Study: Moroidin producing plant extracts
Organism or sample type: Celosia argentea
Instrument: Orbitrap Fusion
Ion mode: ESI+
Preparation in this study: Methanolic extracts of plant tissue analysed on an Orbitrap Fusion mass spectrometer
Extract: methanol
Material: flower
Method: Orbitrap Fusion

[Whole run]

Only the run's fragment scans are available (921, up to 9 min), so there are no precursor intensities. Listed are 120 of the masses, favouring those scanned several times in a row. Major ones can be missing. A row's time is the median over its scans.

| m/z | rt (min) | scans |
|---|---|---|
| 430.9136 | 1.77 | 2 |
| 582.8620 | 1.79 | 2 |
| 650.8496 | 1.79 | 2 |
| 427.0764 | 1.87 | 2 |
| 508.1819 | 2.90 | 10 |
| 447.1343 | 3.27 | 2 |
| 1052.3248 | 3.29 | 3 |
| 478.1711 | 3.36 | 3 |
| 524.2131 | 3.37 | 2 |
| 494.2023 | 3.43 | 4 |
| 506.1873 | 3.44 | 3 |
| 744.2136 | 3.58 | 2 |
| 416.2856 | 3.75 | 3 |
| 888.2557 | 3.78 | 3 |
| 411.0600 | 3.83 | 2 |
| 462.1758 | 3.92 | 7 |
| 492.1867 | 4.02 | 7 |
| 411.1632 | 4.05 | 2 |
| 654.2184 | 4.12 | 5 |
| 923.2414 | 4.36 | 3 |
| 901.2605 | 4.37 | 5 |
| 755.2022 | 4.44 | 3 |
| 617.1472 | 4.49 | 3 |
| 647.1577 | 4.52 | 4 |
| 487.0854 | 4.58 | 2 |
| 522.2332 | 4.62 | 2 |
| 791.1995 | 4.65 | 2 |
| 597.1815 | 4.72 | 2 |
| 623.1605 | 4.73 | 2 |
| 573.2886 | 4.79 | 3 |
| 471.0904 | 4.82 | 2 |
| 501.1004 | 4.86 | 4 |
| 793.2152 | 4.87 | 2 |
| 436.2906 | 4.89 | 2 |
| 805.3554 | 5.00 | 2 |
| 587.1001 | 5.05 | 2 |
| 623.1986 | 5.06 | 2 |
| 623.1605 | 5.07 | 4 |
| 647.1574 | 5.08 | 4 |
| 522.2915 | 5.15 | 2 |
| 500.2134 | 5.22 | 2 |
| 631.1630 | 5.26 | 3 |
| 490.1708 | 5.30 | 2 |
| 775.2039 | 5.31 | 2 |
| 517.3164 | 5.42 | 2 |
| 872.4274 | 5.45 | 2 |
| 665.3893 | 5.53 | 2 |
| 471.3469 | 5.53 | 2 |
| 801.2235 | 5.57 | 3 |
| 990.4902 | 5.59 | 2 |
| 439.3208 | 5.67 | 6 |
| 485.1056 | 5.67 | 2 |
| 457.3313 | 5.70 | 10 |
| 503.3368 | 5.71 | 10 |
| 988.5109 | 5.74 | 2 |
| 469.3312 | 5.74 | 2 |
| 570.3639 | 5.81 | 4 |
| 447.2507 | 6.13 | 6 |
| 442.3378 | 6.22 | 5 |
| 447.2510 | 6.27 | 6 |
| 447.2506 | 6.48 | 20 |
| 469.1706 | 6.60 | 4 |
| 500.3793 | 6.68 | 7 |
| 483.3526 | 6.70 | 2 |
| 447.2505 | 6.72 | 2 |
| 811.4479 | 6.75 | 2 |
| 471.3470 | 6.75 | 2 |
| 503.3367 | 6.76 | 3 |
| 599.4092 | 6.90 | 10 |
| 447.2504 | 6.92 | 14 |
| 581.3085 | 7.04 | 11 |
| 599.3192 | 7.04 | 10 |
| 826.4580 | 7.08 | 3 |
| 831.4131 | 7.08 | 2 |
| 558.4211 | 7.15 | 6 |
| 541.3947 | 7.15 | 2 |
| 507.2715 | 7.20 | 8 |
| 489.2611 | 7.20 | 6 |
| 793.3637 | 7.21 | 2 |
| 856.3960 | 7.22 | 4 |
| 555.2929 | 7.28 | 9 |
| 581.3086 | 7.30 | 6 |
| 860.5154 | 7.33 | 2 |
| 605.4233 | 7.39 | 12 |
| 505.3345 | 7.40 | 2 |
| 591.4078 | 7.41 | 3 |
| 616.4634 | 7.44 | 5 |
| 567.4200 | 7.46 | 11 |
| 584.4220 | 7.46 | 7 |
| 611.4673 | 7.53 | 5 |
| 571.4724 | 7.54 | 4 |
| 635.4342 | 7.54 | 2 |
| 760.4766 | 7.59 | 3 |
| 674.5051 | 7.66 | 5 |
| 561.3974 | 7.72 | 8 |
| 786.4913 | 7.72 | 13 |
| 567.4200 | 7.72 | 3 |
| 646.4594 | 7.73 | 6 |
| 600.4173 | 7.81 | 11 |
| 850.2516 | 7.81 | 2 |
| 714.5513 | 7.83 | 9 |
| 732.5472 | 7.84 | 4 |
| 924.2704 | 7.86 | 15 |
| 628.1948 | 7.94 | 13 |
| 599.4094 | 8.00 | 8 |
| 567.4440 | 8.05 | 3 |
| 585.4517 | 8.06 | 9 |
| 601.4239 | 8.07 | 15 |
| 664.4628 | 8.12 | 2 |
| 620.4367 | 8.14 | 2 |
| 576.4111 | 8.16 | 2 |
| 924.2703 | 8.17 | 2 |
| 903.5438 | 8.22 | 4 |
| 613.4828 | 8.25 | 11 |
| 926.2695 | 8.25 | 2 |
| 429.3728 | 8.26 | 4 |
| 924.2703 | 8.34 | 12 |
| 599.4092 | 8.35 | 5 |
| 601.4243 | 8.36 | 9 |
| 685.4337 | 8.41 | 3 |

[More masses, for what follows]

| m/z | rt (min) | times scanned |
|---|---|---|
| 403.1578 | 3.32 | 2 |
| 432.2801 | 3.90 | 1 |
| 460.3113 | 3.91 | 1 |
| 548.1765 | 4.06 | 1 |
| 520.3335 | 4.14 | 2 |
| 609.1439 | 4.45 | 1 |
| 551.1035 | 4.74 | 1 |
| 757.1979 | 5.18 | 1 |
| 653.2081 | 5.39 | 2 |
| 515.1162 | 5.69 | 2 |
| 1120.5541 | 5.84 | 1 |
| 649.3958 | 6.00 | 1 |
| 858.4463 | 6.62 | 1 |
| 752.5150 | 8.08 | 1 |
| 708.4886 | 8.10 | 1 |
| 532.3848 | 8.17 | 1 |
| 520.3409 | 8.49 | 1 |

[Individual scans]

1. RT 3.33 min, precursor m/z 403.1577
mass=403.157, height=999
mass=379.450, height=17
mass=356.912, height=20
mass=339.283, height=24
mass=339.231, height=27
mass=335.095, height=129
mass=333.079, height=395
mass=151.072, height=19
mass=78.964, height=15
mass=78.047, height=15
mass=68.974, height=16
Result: Likely C=CC(C)(C)OC1OC(COC2OCC(O)(CO)C2O)C(O)C(O)C1O or a close isomer (C16H28O10, [M+Na]+).
Ranked candidates for C16H28O10 [M+Na]+:
- C=CC(C)(C)OC1OC(COC2OCC(O)(CO)C2O)C(O)C(O)C1O, p=0.36
- other, p=0.64
Annotated peaks:
- 151.072 C7H12NaO2+
- 333.079 C11H18NaO10+
- 335.095 C11H20NaO10+
- 403.157 precursor

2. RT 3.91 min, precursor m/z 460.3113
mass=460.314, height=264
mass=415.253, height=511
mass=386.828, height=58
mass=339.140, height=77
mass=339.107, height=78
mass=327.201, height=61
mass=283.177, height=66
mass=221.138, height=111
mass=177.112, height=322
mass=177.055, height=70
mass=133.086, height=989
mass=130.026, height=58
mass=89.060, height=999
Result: [M+NH4]+ of C20H42O10; best candidate, uncertain: PEG-10EO, CCOCCOCCOCCOCCOCCOCCOCCOCCOCCO.
Ranked candidates for C20H42O10 [M+NH4]+:
- PEG-10EO, CCOCCOCCOCCOCCOCCOCCOCCOCCOCCO, p=0.53
- other, p=0.47
Annotated peaks:
- 89.060 C4H9O2+
- 133.086 C6H13O3+
- 177.055 C10H9O3+
- 177.112 C8H17O4+
- 221.138 C10H21O5+
- 327.201 C14H31O8+
- 415.253 C18H39O10+
- 460.314 precursor

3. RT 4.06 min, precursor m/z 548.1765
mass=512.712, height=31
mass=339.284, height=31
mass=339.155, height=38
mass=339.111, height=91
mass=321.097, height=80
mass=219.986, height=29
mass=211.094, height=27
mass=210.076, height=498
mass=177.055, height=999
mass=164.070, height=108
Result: [M+H]+ of C26H29NO12; a weak lead is COC(=O)C1Cc2cc(O)c(OC3OC(CO)C(O)C(O)C3O)cc2N1C(=O)C=Cc1ccc(O)c(OC)c1 or something close to it. Likely class: Organooxygen compounds.
Annotated peaks:
- 164.070 C9H10NO2+
- 177.055 C10H9O3+
- 210.076 C10H12NO4+
- 321.097 C16H17O7+

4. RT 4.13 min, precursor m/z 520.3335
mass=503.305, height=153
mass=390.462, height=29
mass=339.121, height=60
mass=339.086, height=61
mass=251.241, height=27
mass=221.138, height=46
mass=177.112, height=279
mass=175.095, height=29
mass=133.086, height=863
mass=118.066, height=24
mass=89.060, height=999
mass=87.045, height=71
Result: [M+NH4]+, C22H46O12, O(CCOCCOCCOCCOCCO)CCOCCOCCOCCOCCOCCO, undecaethylene glycol [level 2].
Annotated peaks:
- 87.045 C4H7O2+
- 89.060 C4H9O2+ from *CCOCCO
- 133.086 C6H13O3+ from *CCOCCOCCO
- 177.112 C8H17O4+ from *CCOCCOCCOCCO
- 221.138 C10H21O5+ from *CCOCCOCCOCCOCCO
- 503.305 C22H47O12+

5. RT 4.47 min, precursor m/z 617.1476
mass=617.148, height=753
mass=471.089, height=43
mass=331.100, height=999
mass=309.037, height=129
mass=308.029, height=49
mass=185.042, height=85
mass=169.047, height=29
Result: Likely kaempferol-3-O-rutinoside, CC1OC(OCC2OC(Oc3c(-c4ccc(O)cc4)oc4cc(O)cc(O)c4c3=O)C(O)C(O)C2O)C(O)C(O)C1O or a close isomer (C27H30O15, [M+Na]+).
Annotated peaks:
- 185.042 C6H10NaO5+
- 309.037 C15H10NaO6+
- 331.100 C12H20NaO9+
- 471.089 C21H20NaO11+
- 617.148 precursor

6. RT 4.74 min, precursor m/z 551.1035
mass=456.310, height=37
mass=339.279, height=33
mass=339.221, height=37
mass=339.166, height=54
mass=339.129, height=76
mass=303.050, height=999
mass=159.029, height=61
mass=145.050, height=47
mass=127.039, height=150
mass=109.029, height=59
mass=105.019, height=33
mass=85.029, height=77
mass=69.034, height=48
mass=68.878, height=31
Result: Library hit: Quercetin 3-O-malonylglucoside; C24H22O15; [M+H]+; C1(O)C(Oc2c(-c3ccc(O)c(O)c3)oc3cc(O)cc(O)c3c2=O)OC(COC(=O)CC(=O)O)C(O)C1O. No standard was run, so an isomer is possible.
Annotated peaks:
- 69.034 C4H5O+
- 85.029 C4H5O2+
- 105.019 C3H5O4+
- 109.029 C6H5O2+
- 127.039 C6H7O3+
- 145.050 C6H9O4+
- 159.029 C6H7O5+
- 303.050 C15H11O7+

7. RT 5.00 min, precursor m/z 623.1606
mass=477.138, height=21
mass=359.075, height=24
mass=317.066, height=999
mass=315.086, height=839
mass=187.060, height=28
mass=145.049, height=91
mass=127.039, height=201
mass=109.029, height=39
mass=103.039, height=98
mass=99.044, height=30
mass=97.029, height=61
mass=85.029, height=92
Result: [M+H]+ of C28H30O16; a weak lead is COc1cc(-c2oc3cc(O)cc(O)c3c(=O)c2OC2OC(COC(=O)CC(C)(O)CC(=O)O)C(O)C(O)C2O)ccc1O or something close to it.
Annotated peaks:
- 85.029 C4H5O2+
- 97.029 C5H5O2+
- 103.039 C4H7O3+
- 127.039 C6H7O3+
- 145.049 C6H9O4+
- 315.086 C17H15O6+
- 317.066 C16H13O7+

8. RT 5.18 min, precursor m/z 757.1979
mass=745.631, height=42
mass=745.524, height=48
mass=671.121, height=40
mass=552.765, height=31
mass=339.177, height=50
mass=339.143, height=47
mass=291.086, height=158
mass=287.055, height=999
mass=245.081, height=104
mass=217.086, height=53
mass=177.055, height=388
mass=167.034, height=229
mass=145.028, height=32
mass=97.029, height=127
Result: [M+H]+ of C36H36O18; a weak lead is COc1cc(C=CC(=O)OCC2(O)COC(OC3C(Oc4cc(O)c5c(=O)cc(-c6ccc(O)c(O)c6)oc5c4)OC(CO)C(O)C3O)C2O)ccc1O or something close to it. Likely class: Flavonoids.
Ranked candidates for C36H36O18 [M+H]+:
- COc1cc(C=CC(=O)OCC2(O)COC(OC3C(Oc4cc(O)c5c(=O)cc(-c6ccc(O)c(O)c6)oc5c4)OC(CO)C(O)C3O)C2O)ccc1O, p=0.27
- other, p=0.73
Annotated peaks:
- 97.029 C5H5O2+
- 167.034 C8H7O4+
- 177.055 C10H9O3+
- 217.086 C13H13O3+
- 245.081 C14H13O4+
- 287.055 C15H11O6+
- 291.086 C15H15O6+
- 339.143 C17H23O7+

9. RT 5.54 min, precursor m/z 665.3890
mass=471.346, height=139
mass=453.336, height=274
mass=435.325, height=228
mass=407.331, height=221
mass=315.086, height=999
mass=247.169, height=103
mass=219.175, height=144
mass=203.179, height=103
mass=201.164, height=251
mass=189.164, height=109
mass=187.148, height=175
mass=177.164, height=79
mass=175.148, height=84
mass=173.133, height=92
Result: [M+H]+ of C36H56O11; a weak lead is CC1(C)CCC2(C(=O)O)CCC3(C)C(=CCC4C5(C)CC(O)C(OC6OC(C(=O)O)C(O)C(O)C6O)C(C)(CO)C5CCC43C)C2C1 or something close to it.
Annotated peaks:
- 173.133 C13H17+
- 175.148 C13H19+
- 177.164 C13H21+
- 187.148 C14H19+
- 189.164 C14H21+
- 201.164 C15H21+
- 203.179 C15H23+
- 219.175 C15H23O+
- 247.169 C16H23O2+
- 315.086 C17H15O6+
- 407.331 C29H43O+
- 435.325 C30H43O2+
- 453.336 C30H45O3+
- 471.346 C30H47O4+

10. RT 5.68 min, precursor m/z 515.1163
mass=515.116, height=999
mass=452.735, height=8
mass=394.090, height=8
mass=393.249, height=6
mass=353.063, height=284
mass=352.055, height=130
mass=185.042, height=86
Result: [M+Na]+ of C23H24O12; a weak lead is Flavoyadorinin A, COc1cc(O)c2c(=O)c(OC3OC(CO)C(O)C(O)C3O)c(-c3ccc(O)c(OC)c3)oc2c1 or something close to it.
Annotated peaks:
- 185.042 C6H10NaO5+
- 352.055 C17H13NaO7+•
- 353.063 C17H14NaO7+
- 515.116 precursor

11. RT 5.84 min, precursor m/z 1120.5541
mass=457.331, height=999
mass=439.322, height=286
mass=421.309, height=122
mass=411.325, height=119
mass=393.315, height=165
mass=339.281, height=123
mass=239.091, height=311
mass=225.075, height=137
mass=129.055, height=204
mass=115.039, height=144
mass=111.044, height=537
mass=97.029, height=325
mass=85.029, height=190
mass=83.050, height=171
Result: [M+NH4]+ of C53H82O24; a weak lead is Celosin I, CC1OC(OC(=O)C23CCC(C)(C)CC2C2=CCC4C5(C)CC(O)C(OC6OC(C(=O)O)C(O)C(O)C6O)C(C)(C(=O)O)C5CCC4(C)C2(C)CC3)C(OC2OC(C)C(OC3OCC(O)C(O)C3O)C(O)C2O)C(O)C1O or something close to it. Likely class: Prenol lipids.
Ranked candidates for C53H82O24 [M+NH4]+:
- Celosin I, CC1OC(OC(=O)C23CCC(C)(C)CC2C2=CCC4C5(C)CC(O)C(OC6OC(C(=O)O)C(O)C(O)C6O)C(C)(C(=O)O)C5CCC4(C)C2(C)CC3)C(OC2OC(C)C(OC3OCC(O)C(O)C3O)C(O)C2O)C(O)C1O, p=0.18
- CC1OC(OC(=O)C23CCC(C)(C)CC2C2=CCC4C5(C(=O)O)CCC(O)C(C)(C(=O)O)C5CCC4(C)C2(C)CC3)C(OC2OC(C)C(OC3OC(CO)C(OC4OCC(O)C(O)C4O)C(O)C3O)C(O)C2O)C(O)C1O, p=0.05
- other, p=0.77
Annotated peaks:
- 83.050 C5H7O+
- 85.029 C4H5O2+
- 97.029 C5H5O2+
- 111.044 C6H7O2+
- 115.039 C5H7O3+
- 129.055 C6H9O3+
- 225.075 C11H13O5+
- 239.091 C12H15O5+
- 393.315 C28H41O+
- 411.325 C28H43O2+
- 421.309 C29H41O2+
- 439.322 C29H43O3+
- 457.331 C29H45O4+

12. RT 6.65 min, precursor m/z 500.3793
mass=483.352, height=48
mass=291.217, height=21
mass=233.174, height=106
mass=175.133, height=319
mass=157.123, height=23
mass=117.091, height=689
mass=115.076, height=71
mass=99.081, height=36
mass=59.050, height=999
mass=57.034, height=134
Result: [M+NH4]+ of C24H50O9, probably PPG (8), CC(O)COC(C)COC(C)COC(C)COC(C)COC(C)COC(C)COC(C)CO.
Ranked candidates for C24H50O9 [M+NH4]+:
- PPG (8), CC(O)COC(C)COC(C)COC(C)COC(C)COC(C)COC(C)COC(C)CO, p=0.72
- CC(O)COC(C)COC(C)COC(C)COCC(C)OCC(C)OCC(C)OCC(C)O, p=0.06
- other, p=0.22
Annotated peaks:
- 57.034 C3H5O+
- 59.050 C3H7O+
- 115.076 C6H11O2+
- 117.091 C6H13O2+
- 175.133 C9H19O3+
- 233.174 C12H25O4+
- 483.352 C24H51O9+

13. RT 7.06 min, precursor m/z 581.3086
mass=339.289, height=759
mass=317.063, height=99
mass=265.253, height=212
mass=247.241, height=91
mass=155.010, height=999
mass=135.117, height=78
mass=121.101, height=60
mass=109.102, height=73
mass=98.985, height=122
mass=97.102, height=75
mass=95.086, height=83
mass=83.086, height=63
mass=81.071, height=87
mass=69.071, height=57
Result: A weak lead: LPI 18:1, C27H51O12P, [M+H-H2O]+.
Annotated peaks:
- 69.071 C5H9+
- 81.071 C6H9+
- 83.086 C6H11+
- 95.086 C7H11+
- 97.102 C7H13+
- 98.985 H4O4P+
- 109.102 C8H13+
- 121.101 C9H13+
- 135.117 C10H15+
- 155.010 C3H8O5P+
- 265.253 C18H33O+
- 317.063 C9H18O10P+
- 339.289 C21H39O3+

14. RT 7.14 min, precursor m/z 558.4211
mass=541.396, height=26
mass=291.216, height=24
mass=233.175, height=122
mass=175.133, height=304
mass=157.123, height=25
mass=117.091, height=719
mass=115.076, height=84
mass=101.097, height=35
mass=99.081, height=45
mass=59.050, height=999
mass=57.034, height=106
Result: Best structure, with high confidence: PPG (9), CC(O)COC(C)COC(C)COC(C)COC(C)COC(C)COC(C)COC(C)COC(C)CO (C27H56O10, [M+NH4]+). Likely class: Organooxygen compounds.
Ranked candidates for C27H56O10 [M+NH4]+:
- PPG (9), CC(O)COC(C)COC(C)COC(C)COC(C)COC(C)COC(C)COC(C)COC(C)CO, p=0.96
- other, p=0.04
Annotated peaks:
- 57.034 C3H5O+
- 59.050 C3H7O+
- 99.081 C6H11O+
- 115.076 C6H11O2+
- 117.091 C6H13O2+
- 175.133 C9H19O3+
- 233.175 C12H25O4+

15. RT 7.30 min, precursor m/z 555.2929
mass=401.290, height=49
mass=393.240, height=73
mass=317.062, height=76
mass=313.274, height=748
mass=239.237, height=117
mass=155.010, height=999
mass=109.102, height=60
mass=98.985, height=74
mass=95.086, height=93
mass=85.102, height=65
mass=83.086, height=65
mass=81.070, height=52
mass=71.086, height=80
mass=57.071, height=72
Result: Likely the lipid LPI 16:0 (C25H49O12P, [M+H-H2O]+).
Annotated peaks:
- 57.071 C4H9+
- 71.086 C5H11+
- 81.070 C6H9+
- 83.086 C6H11+
- 85.102 C6H13+
- 95.086 C7H11+
- 98.985 H4O4P+
- 109.102 C8H13+
- 155.010 C3H8O5P+
- 239.237 C16H31O+
- 313.274 C19H37O3+
- 393.240 C19H38O6P+
- 401.290 C22H41O6+

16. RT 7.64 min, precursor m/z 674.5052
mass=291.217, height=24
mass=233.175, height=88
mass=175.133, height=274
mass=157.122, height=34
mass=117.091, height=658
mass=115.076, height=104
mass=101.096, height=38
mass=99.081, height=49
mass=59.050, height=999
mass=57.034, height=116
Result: Best structure, with high confidence: PPG (11), CC(O)COC(C)COC(C)COC(C)COC(C)COC(C)COC(C)COC(C)COC(C)COC(C)COC(C)CO (C33H68O12, [M+NH4]+).
Ranked candidates for C33H68O12 [M+NH4]+:
- PPG (11), CC(O)COC(C)COC(C)COC(C)COC(C)COC(C)COC(C)COC(C)COC(C)COC(C)COC(C)CO, p=0.94
- other, p=0.06
Annotated peaks:
- 57.034 C3H5O+
- 59.050 C3H7O+
- 99.081 C6H11O+
- 115.076 C6H11O2+
- 117.091 C6H13O2+
- 175.133 C9H19O3+
- 233.175 C12H25O4+

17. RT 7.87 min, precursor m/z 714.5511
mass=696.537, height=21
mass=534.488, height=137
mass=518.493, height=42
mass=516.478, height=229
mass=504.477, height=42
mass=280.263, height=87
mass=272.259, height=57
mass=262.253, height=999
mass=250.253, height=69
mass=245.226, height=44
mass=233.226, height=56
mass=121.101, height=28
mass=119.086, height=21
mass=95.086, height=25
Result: A weak lead: HexCer 34:2;O3, C40H75NO9, [M+H]+.
Annotated peaks:
- 233.226 C17H29+
- 245.226 C18H29+
- 250.253 C17H32N+
- 262.253 C18H32N+
- 272.259 C16H34NO2+
- 280.263 C18H34NO+
- 504.477 C33H62NO2+
- 516.478 C34H62NO2+
- 518.493 C34H64NO2+
- 534.488 C34H64NO3+

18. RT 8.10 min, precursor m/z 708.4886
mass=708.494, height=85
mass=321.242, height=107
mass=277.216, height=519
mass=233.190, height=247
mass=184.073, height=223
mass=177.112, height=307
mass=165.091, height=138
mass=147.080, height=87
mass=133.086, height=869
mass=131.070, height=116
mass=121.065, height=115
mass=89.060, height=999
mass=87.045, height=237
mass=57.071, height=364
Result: [M+NH4]+ of C36H66O12; best candidate, uncertain: Octoxynol-11, CC(C)(C)CC(C)(C)c1ccc(OCCOCCOCCOCCOCCOCCOCCOCCOCCOCCOCCO)cc1.
Ranked candidates for C36H66O12 [M+NH4]+:
- Octoxynol-11, CC(C)(C)CC(C)(C)c1ccc(OCCOCCOCCOCCOCCOCCOCCOCCOCCOCCOCCO)cc1, p=0.61
- CCCCCCCCc1ccc(OCCOCCOCCOCCOCCOCCOCCOCCOCCOCCOCCO)cc1, p=0.05
- other, p=0.34
Annotated peaks:
- 57.071 C4H9+
- 87.045 C4H7O2+
- 89.060 C4H9O2+
- 121.065 C8H9O+
- 131.070 C6H11O3+
- 133.086 C6H13O3+
- 147.080 C10H11O+
- 165.091 C10H13O2+
- 177.112 C8H17O4+
- 233.190 C16H25O+
- 277.216 C18H29O2+
- 321.242 C20H33O3+
- 708.494 precursor

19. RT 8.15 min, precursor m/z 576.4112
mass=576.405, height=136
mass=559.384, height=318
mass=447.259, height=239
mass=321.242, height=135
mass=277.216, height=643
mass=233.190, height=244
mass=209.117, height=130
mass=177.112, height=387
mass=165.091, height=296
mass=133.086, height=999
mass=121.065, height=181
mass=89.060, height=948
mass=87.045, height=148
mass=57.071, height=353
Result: [M+NH4]+ of C30H54O9; best candidate, uncertain: Anapoe-X-114, CC(C)(C)CC(C)(C)c1ccc(OCCOCCOCCOCCOCCOCCOCCOCCO)cc1.
Ranked candidates for C30H54O9 [M+NH4]+:
- Anapoe-X-114, CC(C)(C)CC(C)(C)c1ccc(OCCOCCOCCOCCOCCOCCOCCOCCO)cc1, p=0.54
- CCCCCCCCc1ccc(OCCOCCOCCOCCOCCOCCOCCOCCO)cc1, p=0.11
- other, p=0.35
Annotated peaks:
- 57.071 C4H9+
- 87.045 C4H7O2+
- 89.060 C4H9O2+
- 121.065 C8H9O+
- 133.086 C6H13O3+
- 165.091 C10H13O2+
- 177.112 C8H17O4+
- 209.117 C12H17O3+
- 233.190 C16H25O+
- 277.216 C18H29O2+
- 447.259 C22H39O9+
- 559.384 C30H55O9+
- 576.405 precursor

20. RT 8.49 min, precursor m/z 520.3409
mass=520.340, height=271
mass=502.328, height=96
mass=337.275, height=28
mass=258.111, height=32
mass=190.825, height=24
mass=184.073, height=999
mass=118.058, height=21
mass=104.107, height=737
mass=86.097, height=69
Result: [M+H]+ of LPC 18:2, C26H50NO7P (rule-based lipid annotation).
Annotated peaks:
- 86.097 C5H12N+
- 104.107 C5H14NO+
- 184.073 C5H15NO4P+
- 502.328 C26H49NO6P+
- 520.340 precursor

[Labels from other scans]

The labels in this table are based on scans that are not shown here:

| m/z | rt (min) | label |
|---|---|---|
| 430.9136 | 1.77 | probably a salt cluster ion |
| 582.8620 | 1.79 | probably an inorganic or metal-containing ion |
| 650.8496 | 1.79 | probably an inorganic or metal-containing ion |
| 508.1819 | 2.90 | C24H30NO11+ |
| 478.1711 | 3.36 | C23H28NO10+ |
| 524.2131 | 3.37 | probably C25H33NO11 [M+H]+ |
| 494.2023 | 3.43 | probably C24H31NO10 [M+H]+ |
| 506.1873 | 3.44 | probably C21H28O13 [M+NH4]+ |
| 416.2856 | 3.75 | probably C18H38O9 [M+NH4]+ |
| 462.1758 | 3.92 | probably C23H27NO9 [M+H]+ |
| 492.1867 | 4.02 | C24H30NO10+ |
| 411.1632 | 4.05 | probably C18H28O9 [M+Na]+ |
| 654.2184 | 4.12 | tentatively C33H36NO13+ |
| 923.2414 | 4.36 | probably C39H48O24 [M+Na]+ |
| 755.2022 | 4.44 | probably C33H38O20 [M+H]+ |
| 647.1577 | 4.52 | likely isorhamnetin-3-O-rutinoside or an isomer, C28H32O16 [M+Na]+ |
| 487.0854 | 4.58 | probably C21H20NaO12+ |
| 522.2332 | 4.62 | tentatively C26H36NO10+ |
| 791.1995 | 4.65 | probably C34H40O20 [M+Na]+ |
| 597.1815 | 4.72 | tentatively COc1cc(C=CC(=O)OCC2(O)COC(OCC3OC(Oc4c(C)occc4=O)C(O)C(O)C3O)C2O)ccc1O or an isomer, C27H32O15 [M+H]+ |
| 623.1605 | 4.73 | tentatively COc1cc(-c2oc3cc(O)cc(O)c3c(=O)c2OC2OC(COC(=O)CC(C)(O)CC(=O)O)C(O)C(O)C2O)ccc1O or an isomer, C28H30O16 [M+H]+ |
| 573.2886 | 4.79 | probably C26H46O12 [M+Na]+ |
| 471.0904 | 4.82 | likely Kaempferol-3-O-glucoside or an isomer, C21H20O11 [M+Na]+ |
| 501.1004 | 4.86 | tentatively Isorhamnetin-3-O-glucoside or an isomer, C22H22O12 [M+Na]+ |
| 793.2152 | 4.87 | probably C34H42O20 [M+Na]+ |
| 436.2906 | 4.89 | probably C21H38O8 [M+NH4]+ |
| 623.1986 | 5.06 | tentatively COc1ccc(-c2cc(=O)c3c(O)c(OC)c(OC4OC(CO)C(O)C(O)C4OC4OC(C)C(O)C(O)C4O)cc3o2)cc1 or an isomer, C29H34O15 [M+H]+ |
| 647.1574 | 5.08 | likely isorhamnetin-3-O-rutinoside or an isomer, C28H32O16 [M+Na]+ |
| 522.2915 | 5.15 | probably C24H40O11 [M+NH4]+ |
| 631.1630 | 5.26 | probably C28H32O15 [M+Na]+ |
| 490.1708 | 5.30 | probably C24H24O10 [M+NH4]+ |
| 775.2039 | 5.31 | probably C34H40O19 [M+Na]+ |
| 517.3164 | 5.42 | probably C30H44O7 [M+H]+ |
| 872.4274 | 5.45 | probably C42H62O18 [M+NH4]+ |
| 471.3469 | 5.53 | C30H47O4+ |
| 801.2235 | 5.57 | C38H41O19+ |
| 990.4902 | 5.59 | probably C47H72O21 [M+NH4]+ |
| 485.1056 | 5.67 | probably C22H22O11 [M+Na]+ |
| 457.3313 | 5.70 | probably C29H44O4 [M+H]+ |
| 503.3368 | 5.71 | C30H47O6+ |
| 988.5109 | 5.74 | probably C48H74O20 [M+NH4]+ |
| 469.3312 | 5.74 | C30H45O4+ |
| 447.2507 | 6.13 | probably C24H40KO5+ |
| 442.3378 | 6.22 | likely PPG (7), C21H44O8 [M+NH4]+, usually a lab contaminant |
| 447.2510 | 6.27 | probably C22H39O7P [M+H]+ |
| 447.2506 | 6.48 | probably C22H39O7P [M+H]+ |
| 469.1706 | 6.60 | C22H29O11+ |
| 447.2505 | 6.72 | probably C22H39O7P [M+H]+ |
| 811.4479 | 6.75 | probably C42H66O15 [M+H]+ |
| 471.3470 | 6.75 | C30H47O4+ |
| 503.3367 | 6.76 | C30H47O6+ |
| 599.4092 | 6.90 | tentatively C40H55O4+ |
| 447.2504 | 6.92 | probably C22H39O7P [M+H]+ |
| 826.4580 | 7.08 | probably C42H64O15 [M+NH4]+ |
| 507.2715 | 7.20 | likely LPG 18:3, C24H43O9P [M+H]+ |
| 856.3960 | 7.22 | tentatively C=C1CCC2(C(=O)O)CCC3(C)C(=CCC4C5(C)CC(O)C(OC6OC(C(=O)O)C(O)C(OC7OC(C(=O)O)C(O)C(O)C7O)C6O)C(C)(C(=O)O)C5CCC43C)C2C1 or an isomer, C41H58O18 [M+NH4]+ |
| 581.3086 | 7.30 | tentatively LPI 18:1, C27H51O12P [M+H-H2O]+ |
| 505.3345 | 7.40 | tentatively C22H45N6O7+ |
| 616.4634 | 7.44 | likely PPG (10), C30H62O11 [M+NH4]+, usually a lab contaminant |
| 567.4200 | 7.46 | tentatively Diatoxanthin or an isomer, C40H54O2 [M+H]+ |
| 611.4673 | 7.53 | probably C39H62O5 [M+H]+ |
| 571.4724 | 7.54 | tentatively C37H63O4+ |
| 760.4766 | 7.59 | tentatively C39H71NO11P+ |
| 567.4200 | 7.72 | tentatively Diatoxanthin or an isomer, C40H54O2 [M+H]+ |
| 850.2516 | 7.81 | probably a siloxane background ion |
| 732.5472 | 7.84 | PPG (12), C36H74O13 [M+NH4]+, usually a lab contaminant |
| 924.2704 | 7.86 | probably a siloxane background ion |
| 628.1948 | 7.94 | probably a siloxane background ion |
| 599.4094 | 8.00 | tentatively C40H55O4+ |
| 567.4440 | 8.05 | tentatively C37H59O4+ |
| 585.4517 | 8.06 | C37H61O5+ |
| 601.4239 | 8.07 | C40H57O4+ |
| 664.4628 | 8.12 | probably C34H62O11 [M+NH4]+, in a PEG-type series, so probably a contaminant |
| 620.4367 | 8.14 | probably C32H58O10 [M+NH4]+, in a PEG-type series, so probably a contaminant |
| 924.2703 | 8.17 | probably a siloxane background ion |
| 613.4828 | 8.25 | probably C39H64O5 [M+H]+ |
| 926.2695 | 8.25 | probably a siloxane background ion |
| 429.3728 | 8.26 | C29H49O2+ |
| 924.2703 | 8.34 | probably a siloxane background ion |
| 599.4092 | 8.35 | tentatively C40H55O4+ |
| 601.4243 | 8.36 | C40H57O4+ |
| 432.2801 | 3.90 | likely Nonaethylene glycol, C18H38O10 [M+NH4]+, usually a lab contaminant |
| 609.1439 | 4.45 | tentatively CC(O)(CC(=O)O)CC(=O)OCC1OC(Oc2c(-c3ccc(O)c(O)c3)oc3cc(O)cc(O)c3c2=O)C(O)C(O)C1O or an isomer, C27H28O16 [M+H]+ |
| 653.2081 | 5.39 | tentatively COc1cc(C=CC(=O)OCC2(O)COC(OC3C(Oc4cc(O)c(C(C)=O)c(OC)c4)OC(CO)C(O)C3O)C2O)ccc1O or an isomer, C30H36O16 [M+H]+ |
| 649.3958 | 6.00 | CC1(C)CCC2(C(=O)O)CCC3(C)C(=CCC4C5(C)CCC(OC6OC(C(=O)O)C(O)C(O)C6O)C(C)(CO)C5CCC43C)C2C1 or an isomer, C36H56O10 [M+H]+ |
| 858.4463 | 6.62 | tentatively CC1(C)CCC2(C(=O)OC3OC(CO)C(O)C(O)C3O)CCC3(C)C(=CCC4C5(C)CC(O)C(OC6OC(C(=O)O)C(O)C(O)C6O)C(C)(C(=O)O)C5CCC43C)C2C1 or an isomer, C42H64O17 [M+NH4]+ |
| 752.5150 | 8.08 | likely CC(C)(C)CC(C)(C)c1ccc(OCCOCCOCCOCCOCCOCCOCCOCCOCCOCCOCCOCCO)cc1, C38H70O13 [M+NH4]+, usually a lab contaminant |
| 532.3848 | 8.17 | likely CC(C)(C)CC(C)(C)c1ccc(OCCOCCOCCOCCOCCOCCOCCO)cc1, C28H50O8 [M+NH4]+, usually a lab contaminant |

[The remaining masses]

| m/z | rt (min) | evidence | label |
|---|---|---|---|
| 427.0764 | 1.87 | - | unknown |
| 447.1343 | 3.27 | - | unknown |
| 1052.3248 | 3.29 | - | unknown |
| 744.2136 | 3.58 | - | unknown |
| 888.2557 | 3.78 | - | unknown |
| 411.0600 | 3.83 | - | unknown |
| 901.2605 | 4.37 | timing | probably [M+H]+ of the molecule that gives 923.2414 (C39H48O24) |
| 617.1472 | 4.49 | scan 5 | likely kaempferol-3-O-rutinoside or an isomer, C27H30O15 [M+Na]+ |
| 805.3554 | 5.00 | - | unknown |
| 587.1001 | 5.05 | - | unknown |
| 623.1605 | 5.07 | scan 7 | tentatively COc1cc(-c2oc3cc(O)cc(O)c3c(=O)c2OC2OC(COC(=O)CC(C)(O)CC(=O)O)C(O)C(O)C2O)ccc1O or an isomer, C28H30O16 [M+H]+ |
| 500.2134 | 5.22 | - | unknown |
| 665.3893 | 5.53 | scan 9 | tentatively CC1(C)CCC2(C(=O)O)CCC3(C)C(=CCC4C5(C)CC(O)C(OC6OC(C(=O)O)C(O)C(O)C6O)C(C)(CO)C5CCC43C)C2C1 or an isomer, C36H56O11 [M+H]+ |
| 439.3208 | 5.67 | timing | probably [M+H-H2O]+ of the molecule that gives 457.3313 (C29H44O4) |
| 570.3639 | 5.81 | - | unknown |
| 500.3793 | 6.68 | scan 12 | likely PPG (8), C24H50O9 [M+NH4]+, usually a lab contaminant |
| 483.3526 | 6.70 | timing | probably [M+H]+ of the molecule that gives 500.3793 (likely PPG (8)), usually a lab contaminant |
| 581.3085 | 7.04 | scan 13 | tentatively LPI 18:1, C27H51O12P [M+H-H2O]+ |
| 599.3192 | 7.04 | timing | probably [M+H]+ of the molecule that gives 581.3085 (tentatively LPI 18:1) |
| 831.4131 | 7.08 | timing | probably [M+Na]+ of the molecule that gives 826.4580 (C42H64O15) |
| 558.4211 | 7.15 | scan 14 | PPG (9), C27H56O10 [M+NH4]+, usually a lab contaminant |
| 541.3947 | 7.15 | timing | probably [M+H]+ of the molecule that gives 558.4211 (PPG (9)), usually a lab contaminant |
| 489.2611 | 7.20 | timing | probably [M+H-H2O]+ of the molecule that gives 507.2715 (likely LPG 18:3) |
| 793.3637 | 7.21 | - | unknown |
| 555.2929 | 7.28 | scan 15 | likely LPI 16:0, C25H49O12P [M+H-H2O]+ |
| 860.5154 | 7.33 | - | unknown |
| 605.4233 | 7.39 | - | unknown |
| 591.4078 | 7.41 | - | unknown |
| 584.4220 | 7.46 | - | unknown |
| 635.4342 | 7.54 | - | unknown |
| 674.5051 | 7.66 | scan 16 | PPG (11), C33H68O12 [M+NH4]+, usually a lab contaminant |
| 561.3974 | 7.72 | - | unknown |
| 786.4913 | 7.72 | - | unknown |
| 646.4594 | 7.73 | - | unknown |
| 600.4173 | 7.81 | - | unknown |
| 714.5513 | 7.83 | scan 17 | tentatively HexCer 34:2;O3, C40H75NO9 [M+H]+ |
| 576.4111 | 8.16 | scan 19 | tentatively Anapoe-X-114, C30H54O9 [M+NH4]+, usually a lab contaminant |
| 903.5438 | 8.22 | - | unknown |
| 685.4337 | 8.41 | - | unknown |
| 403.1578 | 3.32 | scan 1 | likely C=CC(C)(C)OC1OC(COC2OCC(O)(CO)C2O)C(O)C(O)C1O or an isomer, C16H28O10 [M+Na]+ |
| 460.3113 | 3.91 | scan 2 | tentatively PEG-10EO, C20H42O10 [M+NH4]+, usually a lab contaminant |
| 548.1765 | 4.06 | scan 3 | tentatively COC(=O)C1Cc2cc(O)c(OC3OC(CO)C(O)C(O)C3O)cc2N1C(=O)C=Cc1ccc(O)c(OC)c1 or an isomer, C26H29NO12 [M+H]+ |
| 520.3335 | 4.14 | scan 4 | putatively undecaethylene glycol, C22H46O12 [M+NH4]+, usually a lab contaminant |
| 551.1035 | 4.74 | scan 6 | putatively Quercetin 3-O-malonylglucoside or an isomer, C24H22O15 [M+H]+ |
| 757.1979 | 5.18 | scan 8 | tentatively COc1cc(C=CC(=O)OCC2(O)COC(OC3C(Oc4cc(O)c5c(=O)cc(-c6ccc(O)c(O)c6)oc5c4)OC(CO)C(O)C3O)C2O)ccc1O or an isomer, C36H36O18 [M+H]+ |
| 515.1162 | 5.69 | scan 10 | tentatively Flavoyadorinin A or an isomer, C23H24O12 [M+Na]+ |
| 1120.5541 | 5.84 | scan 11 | tentatively Celosin I or an isomer, C53H82O24 [M+NH4]+ |
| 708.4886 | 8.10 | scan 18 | tentatively Octoxynol-11, C36H66O12 [M+NH4]+, usually a lab contaminant |
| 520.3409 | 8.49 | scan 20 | LPC 18:2, C26H50NO7P [M+H]+ |

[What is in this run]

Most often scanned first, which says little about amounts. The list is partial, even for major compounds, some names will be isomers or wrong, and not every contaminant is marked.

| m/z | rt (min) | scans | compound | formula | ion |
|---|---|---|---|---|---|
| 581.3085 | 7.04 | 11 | tentatively LPI 18:1 | C27H51O12P | [M+H-H2O]+ |
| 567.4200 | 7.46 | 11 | tentatively Diatoxanthin or an isomer | C40H54O2 | [M+H]+ |
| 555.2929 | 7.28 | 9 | likely LPI 16:0 | C25H49O12P | [M+H-H2O]+ |
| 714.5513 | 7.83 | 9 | tentatively HexCer 34:2;O3 | C40H75NO9 | [M+H]+ |
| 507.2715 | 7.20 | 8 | likely LPG 18:3 | C24H43O9P | [M+H]+ |
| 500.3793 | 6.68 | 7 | likely PPG (8), usually a lab contaminant | C24H50O9 | [M+NH4]+ |
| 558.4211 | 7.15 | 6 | PPG (9), usually a lab contaminant | C27H56O10 | [M+NH4]+ |
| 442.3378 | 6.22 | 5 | likely PPG (7), usually a lab contaminant | C21H44O8 | [M+NH4]+ |
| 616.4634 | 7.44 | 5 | likely PPG (10), usually a lab contaminant | C30H62O11 | [M+NH4]+ |
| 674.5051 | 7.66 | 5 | PPG (11), usually a lab contaminant | C33H68O12 | [M+NH4]+ |
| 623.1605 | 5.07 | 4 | tentatively COc1cc(-c2oc3cc(O)cc(O)c3c(=O)c2OC2OC(COC(=O)CC(C)(O)CC(=O)O)C(O)C(O)C2O)ccc1O or an isomer | C28H30O16 | [M+H]+ |
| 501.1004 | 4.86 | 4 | tentatively Isorhamnetin-3-O-glucoside or an isomer | C22H22O12 | [M+Na]+ |
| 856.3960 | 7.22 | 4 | tentatively C=C1CCC2(C(=O)O)CCC3(C)C(=CCC4C5(C)CC(O)C(OC6OC(C(=O)O)C(O)C(OC7OC(C(=O)O)C(O)C(O)C7O)C6O)C(C)(C(=O)O)C5CCC43C)C2C1 or an isomer | C41H58O18 | [M+NH4]+ |
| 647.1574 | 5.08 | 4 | likely isorhamnetin-3-O-rutinoside or an isomer | C28H32O16 | [M+Na]+ |
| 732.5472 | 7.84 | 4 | PPG (12), usually a lab contaminant | C36H74O13 | [M+NH4]+ |
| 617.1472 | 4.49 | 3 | likely kaempferol-3-O-rutinoside or an isomer | C27H30O15 | [M+Na]+ |
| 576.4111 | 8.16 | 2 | tentatively Anapoe-X-114, usually a lab contaminant | C30H54O9 | [M+NH4]+ |
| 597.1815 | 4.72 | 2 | tentatively COc1cc(C=CC(=O)OCC2(O)COC(OCC3OC(Oc4c(C)occc4=O)C(O)C(O)C3O)C2O)ccc1O or an isomer | C27H32O15 | [M+H]+ |
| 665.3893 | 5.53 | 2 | tentatively CC1(C)CCC2(C(=O)O)CCC3(C)C(=CCC4C5(C)CC(O)C(OC6OC(C(=O)O)C(O)C(O)C6O)C(C)(CO)C5CCC43C)C2C1 or an isomer | C36H56O11 | [M+H]+ |
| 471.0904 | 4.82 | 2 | likely Kaempferol-3-O-glucoside or an isomer | C21H20O11 | [M+Na]+ |
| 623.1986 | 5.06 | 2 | tentatively COc1ccc(-c2cc(=O)c3c(O)c(OC)c(OC4OC(CO)C(O)C(O)C4OC4OC(C)C(O)C(O)C4O)cc3o2)cc1 or an isomer | C29H34O15 | [M+H]+ |
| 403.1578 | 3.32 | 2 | likely C=CC(C)(C)OC1OC(COC2OCC(O)(CO)C2O)C(O)C(O)C1O or an isomer | C16H28O10 | [M+Na]+ |
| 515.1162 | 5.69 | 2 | tentatively Flavoyadorinin A or an isomer | C23H24O12 | [M+Na]+ |
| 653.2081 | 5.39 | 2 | tentatively COc1cc(C=CC(=O)OCC2(O)COC(OC3C(Oc4cc(O)c(C(C)=O)c(OC)c4)OC(CO)C(O)C3O)C2O)ccc1O or an isomer | C30H36O16 | [M+H]+ |
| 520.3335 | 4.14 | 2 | putatively undecaethylene glycol, usually a lab contaminant | C22H46O12 | [M+NH4]+ |
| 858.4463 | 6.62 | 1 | tentatively CC1(C)CCC2(C(=O)OC3OC(CO)C(O)C(O)C3O)CCC3(C)C(=CCC4C5(C)CC(O)C(OC6OC(C(=O)O)C(O)C(O)C6O)C(C)(C(=O)O)C5CCC43C)C2C1 or an isomer | C42H64O17 | [M+NH4]+ |
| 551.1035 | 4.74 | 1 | putatively Quercetin 3-O-malonylglucoside or an isomer | C24H22O15 | [M+H]+ |
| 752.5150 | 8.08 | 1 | likely CC(C)(C)CC(C)(C)c1ccc(OCCOCCOCCOCCOCCOCCOCCOCCOCCOCCOCCOCCO)cc1, usually a lab contaminant | C38H70O13 | [M+NH4]+ |
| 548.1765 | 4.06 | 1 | tentatively COC(=O)C1Cc2cc(O)c(OC3OC(CO)C(O)C(O)C3O)cc2N1C(=O)C=Cc1ccc(O)c(OC)c1 or an isomer | C26H29NO12 | [M+H]+ |
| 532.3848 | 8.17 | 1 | likely CC(C)(C)CC(C)(C)c1ccc(OCCOCCOCCOCCOCCOCCOCCO)cc1, usually a lab contaminant | C28H50O8 | [M+NH4]+ |
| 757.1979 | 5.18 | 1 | tentatively COc1cc(C=CC(=O)OCC2(O)COC(OC3C(Oc4cc(O)c5c(=O)cc(-c6ccc(O)c(O)c6)oc5c4)OC(CO)C(O)C3O)C2O)ccc1O or an isomer | C36H36O18 | [M+H]+ |
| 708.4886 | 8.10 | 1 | tentatively Octoxynol-11, usually a lab contaminant | C36H66O12 | [M+NH4]+ |
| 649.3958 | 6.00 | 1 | CC1(C)CCC2(C(=O)O)CCC3(C)C(=CCC4C5(C)CCC(OC6OC(C(=O)O)C(O)C(O)C6O)C(C)(CO)C5CCC43C)C2C1 or an isomer | C36H56O10 | [M+H]+ |
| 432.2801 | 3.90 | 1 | likely Nonaethylene glycol, usually a lab contaminant | C18H38O10 | [M+NH4]+ |
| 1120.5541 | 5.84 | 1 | tentatively Celosin I or an isomer | C53H82O24 | [M+NH4]+ |
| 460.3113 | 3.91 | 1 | tentatively PEG-10EO, usually a lab contaminant | C20H42O10 | [M+NH4]+ |
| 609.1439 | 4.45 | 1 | tentatively CC(O)(CC(=O)O)CC(=O)OCC1OC(Oc2c(-c3ccc(O)c(O)c3)oc3cc(O)cc(O)c3c2=O)C(O)C(O)C1O or an isomer | C27H28O16 | [M+H]+ |
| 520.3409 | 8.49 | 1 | LPC 18:2 | C26H50NO7P | [M+H]+ |